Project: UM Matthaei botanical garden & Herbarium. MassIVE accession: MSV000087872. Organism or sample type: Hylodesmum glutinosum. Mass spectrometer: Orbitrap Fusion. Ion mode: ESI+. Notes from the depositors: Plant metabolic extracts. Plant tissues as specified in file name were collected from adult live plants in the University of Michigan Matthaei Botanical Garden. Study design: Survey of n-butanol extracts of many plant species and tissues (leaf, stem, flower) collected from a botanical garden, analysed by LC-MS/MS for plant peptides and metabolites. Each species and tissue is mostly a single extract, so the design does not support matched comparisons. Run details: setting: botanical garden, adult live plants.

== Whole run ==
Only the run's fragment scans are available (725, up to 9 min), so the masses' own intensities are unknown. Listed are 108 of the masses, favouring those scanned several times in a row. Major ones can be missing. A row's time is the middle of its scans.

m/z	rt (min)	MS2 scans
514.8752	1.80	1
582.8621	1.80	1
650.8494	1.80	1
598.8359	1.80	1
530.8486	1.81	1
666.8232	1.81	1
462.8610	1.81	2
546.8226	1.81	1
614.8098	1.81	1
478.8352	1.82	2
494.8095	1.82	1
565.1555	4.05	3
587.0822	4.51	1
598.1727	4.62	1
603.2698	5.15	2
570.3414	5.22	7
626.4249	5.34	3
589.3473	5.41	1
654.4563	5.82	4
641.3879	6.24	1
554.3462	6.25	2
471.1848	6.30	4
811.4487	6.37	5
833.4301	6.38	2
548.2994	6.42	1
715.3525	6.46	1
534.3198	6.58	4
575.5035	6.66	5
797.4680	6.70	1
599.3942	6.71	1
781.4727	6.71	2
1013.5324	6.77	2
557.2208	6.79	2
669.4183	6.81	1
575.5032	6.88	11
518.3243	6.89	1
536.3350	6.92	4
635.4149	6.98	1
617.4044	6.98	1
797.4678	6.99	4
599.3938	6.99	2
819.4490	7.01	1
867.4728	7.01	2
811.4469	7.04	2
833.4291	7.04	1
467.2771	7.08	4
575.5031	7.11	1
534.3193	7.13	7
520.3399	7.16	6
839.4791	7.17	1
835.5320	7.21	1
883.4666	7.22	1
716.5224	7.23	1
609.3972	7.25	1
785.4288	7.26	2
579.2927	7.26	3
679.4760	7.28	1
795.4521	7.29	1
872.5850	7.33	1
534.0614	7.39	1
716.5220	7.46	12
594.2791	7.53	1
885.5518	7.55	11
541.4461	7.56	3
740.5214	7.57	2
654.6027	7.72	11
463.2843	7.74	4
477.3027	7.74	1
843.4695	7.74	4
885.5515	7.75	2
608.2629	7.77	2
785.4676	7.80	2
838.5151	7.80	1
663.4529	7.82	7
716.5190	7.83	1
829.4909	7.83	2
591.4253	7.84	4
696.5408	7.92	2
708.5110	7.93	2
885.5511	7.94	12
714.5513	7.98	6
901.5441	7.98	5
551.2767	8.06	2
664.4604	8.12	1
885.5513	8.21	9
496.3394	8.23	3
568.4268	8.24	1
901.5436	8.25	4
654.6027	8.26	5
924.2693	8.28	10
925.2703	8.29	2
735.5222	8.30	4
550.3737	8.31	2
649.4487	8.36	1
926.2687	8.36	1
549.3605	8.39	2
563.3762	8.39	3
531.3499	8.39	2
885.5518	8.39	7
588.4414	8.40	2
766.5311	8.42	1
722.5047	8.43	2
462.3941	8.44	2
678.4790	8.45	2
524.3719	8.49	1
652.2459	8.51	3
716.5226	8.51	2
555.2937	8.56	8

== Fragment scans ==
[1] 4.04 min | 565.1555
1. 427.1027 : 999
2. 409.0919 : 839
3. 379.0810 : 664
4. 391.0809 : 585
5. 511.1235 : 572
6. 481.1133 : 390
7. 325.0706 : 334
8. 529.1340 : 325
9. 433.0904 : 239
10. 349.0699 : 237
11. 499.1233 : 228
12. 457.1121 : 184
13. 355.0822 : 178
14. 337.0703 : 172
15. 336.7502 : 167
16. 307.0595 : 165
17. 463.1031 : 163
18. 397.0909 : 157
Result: [M+H]+ of Isoschaftoside (C26H28O14); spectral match. O=c1cc(-c2ccc(O)cc2)oc2c(C3OC(CO)C(O)C(O)C3O)c(O)c(C3OCC(O)C(O)C3O)c(O)c12 Ambiguous: Schaftoside (O=c1cc(-c2ccc(O)cc2)oc2c(C3OCC(O)C(O)C3O)c(O)c(C3OC(CO)C(O)C(O)C3O)c(O)c12) fits too.
Assigned peaks: 307.0595 C18H11O5+ | 325.0706 C18H13O6+ | 337.0703 C19H13O6+ | 355.0822 C19H15O7+ | 397.0909 C21H17O8+ | 427.1027 C22H19O9+ | 433.0904 C24H17O8+ | 457.1121 C23H21O10+ | 463.1031 C25H19O9+ | 481.1133 C25H21O10+ | 499.1233 C25H23O11+ | 511.1235 C26H23O11+ loss of 3 H2O | 529.1340 C26H25O12+ loss of 2 H2O

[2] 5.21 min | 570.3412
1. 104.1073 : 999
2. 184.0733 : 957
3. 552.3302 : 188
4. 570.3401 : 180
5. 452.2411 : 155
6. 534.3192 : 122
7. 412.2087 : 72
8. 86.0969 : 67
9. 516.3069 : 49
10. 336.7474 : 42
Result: Tentatively the lipid LPC 18:1;O3 (C26H52NO10P, [M+H]+).
Assigned peaks: 86.0969 C5H12N+ | 104.1073 C5H14NO+ | 184.0733 C5H15NO4P+ | 412.2087 C17H35NO8P+ | 452.2411 C20H39NO8P+ | 534.3192 C26H49NO8P+ loss of 2 H2O | 552.3302 C26H51NO9P+ loss of H2O | 570.3401 precursor

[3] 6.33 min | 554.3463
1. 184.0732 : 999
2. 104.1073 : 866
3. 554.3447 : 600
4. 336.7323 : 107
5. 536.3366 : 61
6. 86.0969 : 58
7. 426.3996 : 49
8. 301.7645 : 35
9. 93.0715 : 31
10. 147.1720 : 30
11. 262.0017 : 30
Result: Tentatively the lipid PC 18:0;O (C26H52NO9P, [M+H]+).
Assigned peaks: 86.0969 C5H12N+ | 104.1073 C5H14NO+ | 184.0732 C5H15NO4P+ | 536.3366 C26H51NO8P+ loss of H2O | 554.3447 precursor

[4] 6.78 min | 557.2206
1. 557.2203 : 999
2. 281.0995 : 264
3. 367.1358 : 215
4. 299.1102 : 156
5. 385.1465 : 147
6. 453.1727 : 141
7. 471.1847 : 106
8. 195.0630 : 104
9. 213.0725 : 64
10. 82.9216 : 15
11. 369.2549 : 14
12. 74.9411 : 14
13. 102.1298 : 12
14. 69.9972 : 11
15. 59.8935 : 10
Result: [M+Na]+ of C24H38O13, probably CC(O)CC(=O)OC(C)CC(=O)OC(C)CC(=O)OC(C)CC(=O)OC(C)CC(=O)OC(C)CC(=O)O. Likely class: Carboxylic acids and derivatives.
Possible structures for C24H38O13 [M+Na]+ (probability): CC(O)CC(=O)OC(C)CC(=O)OC(C)CC(=O)OC(C)CC(=O)OC(C)CC(=O)OC(C)CC(=O)O (0.79) | other (0.21)
Assigned peaks: 195.0630 C8H12NaO4+ | 213.0725 C8H14NaO5+ | 281.0995 C12H18NaO6+ | 299.1102 C12H20NaO7+ | 367.1358 C16H24NaO8+ | 385.1465 C16H26NaO9+ | 453.1727 C20H30NaO10+ | 557.2203 precursor

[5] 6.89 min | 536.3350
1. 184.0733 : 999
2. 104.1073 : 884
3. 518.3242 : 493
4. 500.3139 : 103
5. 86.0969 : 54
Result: Tentatively the lipid LPC 18:2;O (C26H50NO8P, [M+H]+).
Assigned peaks: 86.0969 C5H12N+ | 104.1073 C5H14NO+ | 184.0733 C5H15NO4P+ | 500.3139 C26H47NO6P+ loss of 2 H2O | 518.3242 C26H49NO7P+ loss of H2O

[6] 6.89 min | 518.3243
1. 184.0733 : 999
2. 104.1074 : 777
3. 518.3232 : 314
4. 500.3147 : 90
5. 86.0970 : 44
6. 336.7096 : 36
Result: Comes out with scan 5, and the two masses fit one molecule, C26H50NO8P, as [M+H]+ there and [M+H-H2O]+ here. From this scan alone: Lipid: LPC 18:3 (C26H48NO7P, [M+H]+). Double-bond position and branching are not determined.
Assigned peaks: 86.0970 C5H12N+ | 104.1074 C5H14NO+ | 184.0733 C5H15NO4P+ | 500.3147 C26H47NO6P+ loss of H2O | 518.3232 precursor

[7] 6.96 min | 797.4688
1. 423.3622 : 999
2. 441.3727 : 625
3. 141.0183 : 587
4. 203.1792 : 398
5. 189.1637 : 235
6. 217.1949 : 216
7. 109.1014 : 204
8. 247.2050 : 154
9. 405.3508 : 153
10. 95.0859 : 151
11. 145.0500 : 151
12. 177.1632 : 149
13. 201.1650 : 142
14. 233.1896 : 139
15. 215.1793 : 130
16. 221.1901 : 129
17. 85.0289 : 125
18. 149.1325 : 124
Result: [M+H]+ of C42H68O14; a weak lead is Soyasaponin III, CC1(C)CC(O)C2(C)CCC3(C)C(=CCC4C5(C)CCC(OC6OC(C(=O)O)C(O)C(O)C6OC6OC(CO)C(O)C(O)C6O)C(C)(CO)C5CCC43C)C2C1 or something close to it.
Possible structures for C42H68O14 [M+H]+ (probability): Soyasaponin III, CC1(C)CC(O)C2(C)CCC3(C)C(=CCC4C5(C)CCC(OC6OC(C(=O)O)C(O)C(O)C6OC6OC(CO)C(O)C(O)C6O)C(C)(CO)C5CCC43C)C2C1 (0.29) | other (0.71)
Assigned peaks: 85.0289 C4H5O2+ | 95.0859 C7H11+ | 109.1014 C8H13+ | 141.0183 C6H5O4+ | 145.0500 C6H9O4+ | 149.1325 C11H17+ | 177.1632 C13H21+ | 189.1637 C14H21+ | 201.1650 C15H21+ | 203.1792 C15H23+ | 215.1793 C16H23+ | 217.1949 C16H25+ | 221.1901 C15H25O+ | 233.1896 C16H25O+ | 247.2050 C17H27O+ | 405.3508 C30H45+ | 423.3622 C30H47O+ | 441.3727 C30H49O2+

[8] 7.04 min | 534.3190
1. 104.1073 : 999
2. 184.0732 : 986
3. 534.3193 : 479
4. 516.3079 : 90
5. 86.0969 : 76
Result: Probably PC 18:2, C26H48NO8P, as [M+H]+.
Assigned peaks: 86.0969 C5H12N+ | 104.1073 C5H14NO+ | 184.0732 C5H15NO4P+ | 516.3079 C26H47NO7P+ loss of H2O | 534.3193 precursor

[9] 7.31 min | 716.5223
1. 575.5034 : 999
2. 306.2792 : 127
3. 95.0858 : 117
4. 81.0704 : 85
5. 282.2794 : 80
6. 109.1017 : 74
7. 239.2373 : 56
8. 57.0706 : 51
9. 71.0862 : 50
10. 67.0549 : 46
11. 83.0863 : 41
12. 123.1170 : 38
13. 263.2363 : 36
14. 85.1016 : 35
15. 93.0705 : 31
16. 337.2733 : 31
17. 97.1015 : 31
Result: [M+H]+ of PE 34:2, C39H74NO8P (rule-based lipid annotation).
Assigned peaks: 57.0706 C4H9+ | 67.0549 C5H7+ | 71.0862 C5H11+ | 81.0704 C6H9+ | 83.0863 C6H11+ | 95.0858 C7H11+ | 109.1017 C8H13+ | 239.2373 C16H31O+ | 282.2794 C18H36NO+ | 306.2792 C20H36NO+ | 575.5034 C37H67O4+

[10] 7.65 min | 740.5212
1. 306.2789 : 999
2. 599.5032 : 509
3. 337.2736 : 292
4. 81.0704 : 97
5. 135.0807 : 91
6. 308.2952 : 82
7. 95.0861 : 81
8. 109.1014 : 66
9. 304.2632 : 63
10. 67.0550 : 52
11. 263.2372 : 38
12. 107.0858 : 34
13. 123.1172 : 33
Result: Fragments are those of a phosphatidylethanolamine. Mass fits PE 36:4, C41H74NO8P, as [M+H]+. Only the total of carbons and double bonds is known.
Assigned peaks: 67.0550 C5H7+ | 81.0704 C6H9+ | 95.0861 C7H11+ | 109.1014 C8H13+ | 135.0807 C9H11O+ | 304.2632 C20H34NO+ | 306.2789 C20H36NO+ | 308.2952 C20H38NO+ | 337.2736 C21H37O3+ | 599.5032 C39H67O4+

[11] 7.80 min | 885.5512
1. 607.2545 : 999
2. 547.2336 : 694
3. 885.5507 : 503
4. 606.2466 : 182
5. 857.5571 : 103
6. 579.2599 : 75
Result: [M+H]+ of C55H72N4O6; a weak lead is Pheophytin-b, C=Cc1c(C)c2cc3nc(c4c5[nH]c(cc6nc(cc1[nH]2)C(C=O)=C6CC)c(C)c5C(=O)C4C(=O)OC)C(CCC(=O)OCC=C(C)CCCC(C)CCCC(C)CCCC(C)C)C3C or something close to it. Likely class: Tetrapyrroles and derivatives.
Assigned peaks: 547.2336 C33H31N4O4+ | 579.2599 C34H35N4O5+ | 606.2466 C35H34N4O6+• | 607.2545 C35H35N4O6+ | 857.5571 C54H73N4O5+ loss of CO | 885.5507 precursor

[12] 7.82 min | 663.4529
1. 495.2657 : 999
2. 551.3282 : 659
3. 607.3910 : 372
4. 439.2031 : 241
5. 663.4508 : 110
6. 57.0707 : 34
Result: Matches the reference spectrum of Tris(2,4-di-tert-butylphenyl)phosphate. Formula C42H63O4P, ion [M+H]+, structure CC(C)(C)c1ccc(OP(=O)(Oc2ccc(C(C)(C)C)cc2C(C)(C)C)Oc2ccc(C(C)(C)C)cc2C(C)(C)C)c(C(C)(C)C)c1.
Assigned peaks: 439.2031 C26H32O4P+ | 495.2657 C30H40O4P+ | 551.3282 C34H48O4P+ | 607.3910 C38H56O4P+ loss of C4H8 | 663.4508 precursor

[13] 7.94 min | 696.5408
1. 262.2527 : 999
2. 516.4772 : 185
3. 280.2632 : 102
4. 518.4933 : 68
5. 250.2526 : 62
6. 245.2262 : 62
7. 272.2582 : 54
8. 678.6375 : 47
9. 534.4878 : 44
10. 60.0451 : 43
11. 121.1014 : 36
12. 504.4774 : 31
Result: Tentatively the lipid HexCer 34:3;O2 (C40H73NO8, [M+H]+).
Assigned peaks: 60.0451 C2H6NO+ | 245.2262 C18H29+ | 250.2526 C17H32N+ | 262.2527 C18H32N+ | 272.2582 C16H34NO2+ | 280.2632 C18H34NO+ | 516.4772 C34H62NO2+ | 518.4933 C34H64NO2+ | 534.4878 C34H64NO3+

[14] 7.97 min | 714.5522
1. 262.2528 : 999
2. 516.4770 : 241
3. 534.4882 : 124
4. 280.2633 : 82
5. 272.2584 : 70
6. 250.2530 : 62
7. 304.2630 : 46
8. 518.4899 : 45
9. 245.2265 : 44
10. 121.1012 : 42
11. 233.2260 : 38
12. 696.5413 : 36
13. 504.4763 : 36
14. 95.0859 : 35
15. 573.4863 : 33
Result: Tentatively the lipid HexCer 34:2;O3 (C40H75NO9, [M+H]+).
Assigned peaks: 121.1012 C9H13+ | 245.2265 C18H29+ | 250.2530 C17H32N+ | 262.2528 C18H32N+ | 272.2584 C16H34NO2+ | 280.2633 C18H34NO+ | 304.2630 C20H34NO+ | 516.4770 C34H62NO2+ | 534.4882 C34H64NO3+

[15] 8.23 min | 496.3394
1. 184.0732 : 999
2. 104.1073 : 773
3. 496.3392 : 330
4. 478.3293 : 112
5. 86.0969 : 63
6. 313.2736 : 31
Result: Fragments are those of a lysophosphatidylcholine. Mass fits LPC 16:0, C24H50NO7P, as [M+H]+.
Assigned peaks: 86.0969 C5H12N+ | 104.1073 C5H14NO+ | 184.0732 C5H15NO4P+ | 478.3293 C24H49NO6P+ loss of H2O | 496.3392 precursor

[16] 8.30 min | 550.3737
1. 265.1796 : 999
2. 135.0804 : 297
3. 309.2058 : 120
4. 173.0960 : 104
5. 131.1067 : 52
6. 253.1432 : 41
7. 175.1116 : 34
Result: [M+NH4]+ of C31H48O7; best candidate, uncertain: CCCCOCCOCC(O)COc1ccc(C(C)(C)c2ccc(OCC(O)COCCCC)cc2)cc1.
Possible structures for C31H48O7 [M+NH4]+ (probability): CCCCOCCOCC(O)COc1ccc(C(C)(C)c2ccc(OCC(O)COCCCC)cc2)cc1 (0.65) | CC(C)COCCOCC(O)COc1ccc(C(C)(C)c2ccc(OCC(O)COCC(C)C)cc2)cc1 (in silico) (0.03) | other (0.32)
Assigned peaks: 131.1067 C7H15O2+ | 135.0804 C9H11O+ | 173.0960 C12H13O+ | 253.1432 C14H21O4+ | 265.1796 C16H25O3+ | 309.2058 C18H29O4+

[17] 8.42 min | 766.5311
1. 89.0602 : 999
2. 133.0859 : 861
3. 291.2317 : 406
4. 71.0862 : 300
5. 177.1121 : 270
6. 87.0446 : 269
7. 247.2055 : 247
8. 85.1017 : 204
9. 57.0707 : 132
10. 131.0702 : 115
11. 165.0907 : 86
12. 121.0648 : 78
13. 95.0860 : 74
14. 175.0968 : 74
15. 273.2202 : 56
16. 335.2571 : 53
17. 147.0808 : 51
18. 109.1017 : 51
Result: [M+NH4]+ of C39H72O13; a weak lead is CCCCCCCCCc1ccc(OCCOCCOCCOCCOCCOCCOCCOCCOCCOCCOCCOCCO)cc1 or something close to it.
Possible structures for C39H72O13 [M+NH4]+ (probability): CCCCCCCCCc1ccc(OCCOCCOCCOCCOCCOCCOCCOCCOCCOCCOCCOCCO)cc1 (0.33) | CCCCCCC(C)(C)c1ccc(OCCOCCOCCOCCOCCOCCOCCOCCOCCOCCOCCOCCO)cc1 (0.04) | other (0.63)
Assigned peaks: 57.0707 C4H9+ | 71.0862 C5H11+ | 85.1017 C6H13+ | 87.0446 C4H7O2+ | 89.0602 C4H9O2+ | 95.0860 C7H11+ | 109.1017 C8H13+ | 121.0648 C8H9O+ | 131.0702 C6H11O3+ | 133.0859 C6H13O3+ | 147.0808 C10H11O+ | 165.0907 C10H13O2+ | 175.0968 C8H15O4+ | 177.1121 C8H17O4+ | 247.2055 C17H27O+ | 273.2202 C19H29O+ | 291.2317 C19H31O2+ | 335.2571 C21H35O3+

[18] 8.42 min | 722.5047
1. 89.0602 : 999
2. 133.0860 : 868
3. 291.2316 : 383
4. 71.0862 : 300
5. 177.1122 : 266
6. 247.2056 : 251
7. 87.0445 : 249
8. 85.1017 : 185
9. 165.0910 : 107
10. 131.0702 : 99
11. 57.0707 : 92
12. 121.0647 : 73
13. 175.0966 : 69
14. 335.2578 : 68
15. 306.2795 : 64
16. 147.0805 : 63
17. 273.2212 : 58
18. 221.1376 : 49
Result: [M+NH4]+ of C37H68O12; a weak lead is CCCCCCCCCc1ccc(OCCOCCOCCOCCOCCOCCOCCOCCOCCOCCOCCO)cc1 or something close to it.
Possible structures for C37H68O12 [M+NH4]+ (probability): CCCCCCCCCc1ccc(OCCOCCOCCOCCOCCOCCOCCOCCOCCOCCOCCO)cc1 (0.37) | CCCCCCC(C)(C)c1ccc(OCCOCCOCCOCCOCCOCCOCCOCCOCCOCCOCCO)cc1 (0.11) | CCC(C)CCC(CC)c1ccc(OCCOCCOCCOCCOCCOCCOCCOCCOCCOCCOCCO)cc1 (0.06) | other (0.46)
Assigned peaks: 57.0707 C4H9+ | 71.0862 C5H11+ | 85.1017 C6H13+ | 87.0445 C4H7O2+ | 89.0602 C4H9O2+ | 121.0647 C8H9O+ | 131.0702 C6H11O3+ | 133.0860 C6H13O3+ | 147.0805 C10H11O+ | 165.0910 C10H13O2+ | 175.0966 C8H15O4+ | 177.1122 C8H17O4+ | 221.1376 C10H21O5+ | 247.2056 C17H27O+ | 273.2212 C19H29O+ | 291.2316 C19H31O2+ | 306.2795 C20H36NO+ | 335.2578 C21H35O3+

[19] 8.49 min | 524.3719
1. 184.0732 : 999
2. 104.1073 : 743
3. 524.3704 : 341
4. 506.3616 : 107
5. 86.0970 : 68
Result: [M+H]+ of LPC 18:0, C26H54NO7P (rule-based lipid annotation).
Assigned peaks: 86.0970 C5H12N+ | 104.1073 C5H14NO+ | 184.0732 C5H15NO4P+ | 506.3616 C26H53NO6P+ loss of H2O | 524.3704 precursor

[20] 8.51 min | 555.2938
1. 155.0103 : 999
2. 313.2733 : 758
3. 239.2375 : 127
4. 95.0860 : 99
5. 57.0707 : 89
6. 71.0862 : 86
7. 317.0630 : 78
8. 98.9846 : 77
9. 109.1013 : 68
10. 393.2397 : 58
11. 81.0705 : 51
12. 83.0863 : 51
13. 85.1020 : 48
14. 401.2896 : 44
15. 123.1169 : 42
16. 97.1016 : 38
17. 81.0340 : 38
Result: [M+H-H2O]+ of LPI 16:0, C25H49O12P.
Assigned peaks: 57.0707 C4H9+ | 71.0862 C5H11+ | 81.0705 C6H9+ | 83.0863 C6H11+ | 85.1020 C6H13+ | 95.0860 C7H11+ | 98.9846 H4O4P+ | 109.1013 C8H13+ | 123.1169 C9H15+ | 155.0103 C3H8O5P+ | 239.2375 C16H31O+ | 313.2733 C19H37O3+ | 317.0630 C9H18O10P+ | 393.2397 C19H38O6P+ | 401.2896 C22H41O6+

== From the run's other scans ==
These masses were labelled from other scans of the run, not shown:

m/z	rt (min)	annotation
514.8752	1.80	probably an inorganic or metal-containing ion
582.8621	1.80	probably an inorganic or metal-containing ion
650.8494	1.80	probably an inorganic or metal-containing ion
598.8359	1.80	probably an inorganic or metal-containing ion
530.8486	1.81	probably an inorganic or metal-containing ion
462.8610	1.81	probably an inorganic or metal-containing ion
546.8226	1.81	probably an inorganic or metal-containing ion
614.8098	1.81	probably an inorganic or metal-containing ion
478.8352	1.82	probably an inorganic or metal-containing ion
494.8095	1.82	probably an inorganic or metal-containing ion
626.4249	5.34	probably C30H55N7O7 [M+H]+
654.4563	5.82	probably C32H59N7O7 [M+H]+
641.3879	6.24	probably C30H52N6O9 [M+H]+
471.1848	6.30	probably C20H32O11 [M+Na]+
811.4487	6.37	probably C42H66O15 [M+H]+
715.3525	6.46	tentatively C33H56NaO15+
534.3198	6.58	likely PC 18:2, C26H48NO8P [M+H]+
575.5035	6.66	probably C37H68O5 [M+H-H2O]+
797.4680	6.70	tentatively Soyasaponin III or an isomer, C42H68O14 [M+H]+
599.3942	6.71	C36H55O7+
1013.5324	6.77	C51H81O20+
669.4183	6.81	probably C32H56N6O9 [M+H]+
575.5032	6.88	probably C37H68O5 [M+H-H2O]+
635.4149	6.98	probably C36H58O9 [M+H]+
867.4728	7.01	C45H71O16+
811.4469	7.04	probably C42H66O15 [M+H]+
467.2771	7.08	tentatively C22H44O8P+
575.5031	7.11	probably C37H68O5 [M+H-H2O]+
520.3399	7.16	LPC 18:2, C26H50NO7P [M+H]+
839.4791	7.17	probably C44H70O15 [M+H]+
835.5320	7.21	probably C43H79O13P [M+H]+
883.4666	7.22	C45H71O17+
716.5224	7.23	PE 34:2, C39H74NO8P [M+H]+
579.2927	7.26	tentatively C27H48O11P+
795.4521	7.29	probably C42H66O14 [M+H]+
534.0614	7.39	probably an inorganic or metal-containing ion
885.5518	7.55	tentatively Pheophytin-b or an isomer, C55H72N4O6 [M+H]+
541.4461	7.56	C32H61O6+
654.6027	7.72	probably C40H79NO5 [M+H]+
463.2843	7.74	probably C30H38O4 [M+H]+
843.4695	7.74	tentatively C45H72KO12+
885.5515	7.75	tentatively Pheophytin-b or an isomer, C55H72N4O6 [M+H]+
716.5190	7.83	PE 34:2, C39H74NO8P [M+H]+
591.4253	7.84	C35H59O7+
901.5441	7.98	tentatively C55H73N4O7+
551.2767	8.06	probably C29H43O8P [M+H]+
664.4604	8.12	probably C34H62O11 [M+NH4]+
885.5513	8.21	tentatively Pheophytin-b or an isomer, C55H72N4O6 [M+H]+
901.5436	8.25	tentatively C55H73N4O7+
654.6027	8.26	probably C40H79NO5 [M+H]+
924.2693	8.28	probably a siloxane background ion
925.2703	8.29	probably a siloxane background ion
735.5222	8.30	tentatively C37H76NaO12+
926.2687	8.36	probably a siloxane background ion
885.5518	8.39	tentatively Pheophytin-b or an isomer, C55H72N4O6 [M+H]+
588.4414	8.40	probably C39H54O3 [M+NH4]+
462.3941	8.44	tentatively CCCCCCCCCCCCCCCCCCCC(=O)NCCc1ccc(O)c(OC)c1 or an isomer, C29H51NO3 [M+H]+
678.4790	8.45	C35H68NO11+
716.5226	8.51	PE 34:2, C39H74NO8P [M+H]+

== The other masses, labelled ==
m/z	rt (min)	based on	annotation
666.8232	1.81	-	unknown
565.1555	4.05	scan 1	putatively Isoschaftoside or an isomer, C26H28O14 [M+H]+
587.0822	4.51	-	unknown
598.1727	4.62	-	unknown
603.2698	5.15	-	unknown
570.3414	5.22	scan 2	tentatively LPC 18:1;O3, C26H52NO10P [M+H]+
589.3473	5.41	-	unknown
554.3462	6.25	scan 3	tentatively PC 18:0;O, C26H52NO9P [M+H]+
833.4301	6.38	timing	probably [M+Na]+ of the molecule that gives 811.4487 (C42H66O15)
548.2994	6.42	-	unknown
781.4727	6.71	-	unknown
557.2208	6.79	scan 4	likely CC(O)CC(=O)OC(C)CC(=O)OC(C)CC(=O)OC(C)CC(=O)OC(C)CC(=O)OC(C)CC(=O)O, C24H38O13 [M+Na]+, usually a lab contaminant
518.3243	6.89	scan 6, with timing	LPC 18:3, C26H48NO7P [M+H]+, though it may just be [M+H-H2O]+ of the molecule that gives 536.3350 (tentatively LPC 18:2;O)
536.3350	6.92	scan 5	tentatively LPC 18:2;O, C26H50NO8P [M+H]+
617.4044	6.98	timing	probably [M+H-H2O]+ of the molecule that gives 635.4149 (C36H58O9)
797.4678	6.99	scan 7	tentatively Soyasaponin III or an isomer, C42H68O14 [M+H]+
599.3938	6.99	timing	probably [M+H-2H2O]+ of the molecule that gives 635.4149 (C36H58O9)
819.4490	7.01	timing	probably [M+Na]+ of the molecule that gives 797.4678 (tentatively Soyasaponin III or an isomer)
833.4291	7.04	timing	probably [M+Na]+ of the molecule that gives 811.4469 (C42H66O15)
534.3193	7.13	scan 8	likely PC 18:2, C26H48NO8P [M+H]+
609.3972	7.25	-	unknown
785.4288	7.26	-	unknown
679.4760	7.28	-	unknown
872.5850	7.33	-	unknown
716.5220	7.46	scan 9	PE 34:2, C39H74NO8P [M+H]+
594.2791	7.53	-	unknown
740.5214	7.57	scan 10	PE 36:4, C41H74NO8P [M+H]+
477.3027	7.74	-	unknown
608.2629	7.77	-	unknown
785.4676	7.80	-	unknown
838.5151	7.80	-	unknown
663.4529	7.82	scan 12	putatively Tris(2,4-di-tert-butylphenyl)phosphate, C42H63O4P [M+H]+, usually a lab contaminant
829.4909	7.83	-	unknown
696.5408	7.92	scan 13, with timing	tentatively HexCer 34:3;O2, C40H73NO8 [M+H]+, though it may just be [M+H-H2O]+ of the molecule that gives 714.5513 (tentatively HexCer 34:2;O3)
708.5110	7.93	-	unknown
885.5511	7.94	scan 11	tentatively Pheophytin-b or an isomer, C55H72N4O6 [M+H]+
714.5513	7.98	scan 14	tentatively HexCer 34:2;O3, C40H75NO9 [M+H]+
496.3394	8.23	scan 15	LPC 16:0, C24H50NO7P [M+H]+
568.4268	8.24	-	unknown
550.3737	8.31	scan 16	tentatively CCCCOCCOCC(O)COc1ccc(C(C)(C)c2ccc(OCC(O)COCCCC)cc2)cc1, C31H48O7 [M+NH4]+, usually a lab contaminant
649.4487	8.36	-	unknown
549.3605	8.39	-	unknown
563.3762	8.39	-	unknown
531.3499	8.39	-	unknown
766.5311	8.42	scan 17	tentatively CCCCCCCCCc1ccc(OCCOCCOCCOCCOCCOCCOCCOCCOCCOCCOCCOCCO)cc1 or an isomer, C39H72O13 [M+NH4]+, usually a lab contaminant
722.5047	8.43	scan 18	tentatively CCCCCCCCCc1ccc(OCCOCCOCCOCCOCCOCCOCCOCCOCCOCCOCCO)cc1 or an isomer, C37H68O12 [M+NH4]+, usually a lab contaminant
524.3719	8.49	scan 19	LPC 18:0, C26H54NO7P [M+H]+
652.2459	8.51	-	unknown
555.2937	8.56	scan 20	LPI 16:0, C25H49O12P [M+H-H2O]+

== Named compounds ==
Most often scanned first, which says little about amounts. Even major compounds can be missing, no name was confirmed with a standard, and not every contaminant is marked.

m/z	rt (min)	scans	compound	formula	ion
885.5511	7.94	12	tentatively Pheophytin-b or an isomer	C55H72N4O6	[M+H]+
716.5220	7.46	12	PE 34:2	C39H74NO8P	[M+H]+
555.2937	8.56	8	LPI 16:0	C25H49O12P	[M+H-H2O]+
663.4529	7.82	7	putatively Tris(2,4-di-tert-butylphenyl)phosphate, usually a lab contaminant	C42H63O4P	[M+H]+
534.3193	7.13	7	likely PC 18:2	C26H48NO8P	[M+H]+
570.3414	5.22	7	tentatively LPC 18:1;O3	C26H52NO10P	[M+H]+
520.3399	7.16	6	LPC 18:2	C26H50NO7P	[M+H]+
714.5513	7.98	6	tentatively HexCer 34:2;O3	C40H75NO9	[M+H]+
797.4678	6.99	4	tentatively Soyasaponin III or an isomer	C42H68O14	[M+H]+
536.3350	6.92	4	tentatively LPC 18:2;O	C26H50NO8P	[M+H]+
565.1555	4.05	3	putatively Isoschaftoside or an isomer	C26H28O14	[M+H]+
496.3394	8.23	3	LPC 16:0	C24H50NO7P	[M+H]+
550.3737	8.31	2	tentatively CCCCOCCOCC(O)COc1ccc(C(C)(C)c2ccc(OCC(O)COCCCC)cc2)cc1, usually a lab contaminant	C31H48O7	[M+NH4]+
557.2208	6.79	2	likely CC(O)CC(=O)OC(C)CC(=O)OC(C)CC(=O)OC(C)CC(=O)OC(C)CC(=O)OC(C)CC(=O)O, usually a lab contaminant	C24H38O13	[M+Na]+
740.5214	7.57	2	PE 36:4	C41H74NO8P	[M+H]+
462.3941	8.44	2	tentatively CCCCCCCCCCCCCCCCCCCC(=O)NCCc1ccc(O)c(OC)c1 or an isomer	C29H51NO3	[M+H]+
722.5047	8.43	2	tentatively CCCCCCCCCc1ccc(OCCOCCOCCOCCOCCOCCOCCOCCOCCOCCOCCO)cc1 or an isomer, usually a lab contaminant	C37H68O12	[M+NH4]+
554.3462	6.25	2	tentatively PC 18:0;O	C26H52NO9P	[M+H]+
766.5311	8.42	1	tentatively CCCCCCCCCc1ccc(OCCOCCOCCOCCOCCOCCOCCOCCOCCOCCOCCOCCO)cc1 or an isomer, usually a lab contaminant	C39H72O13	[M+NH4]+
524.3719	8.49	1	LPC 18:0	C26H54NO7P	[M+H]+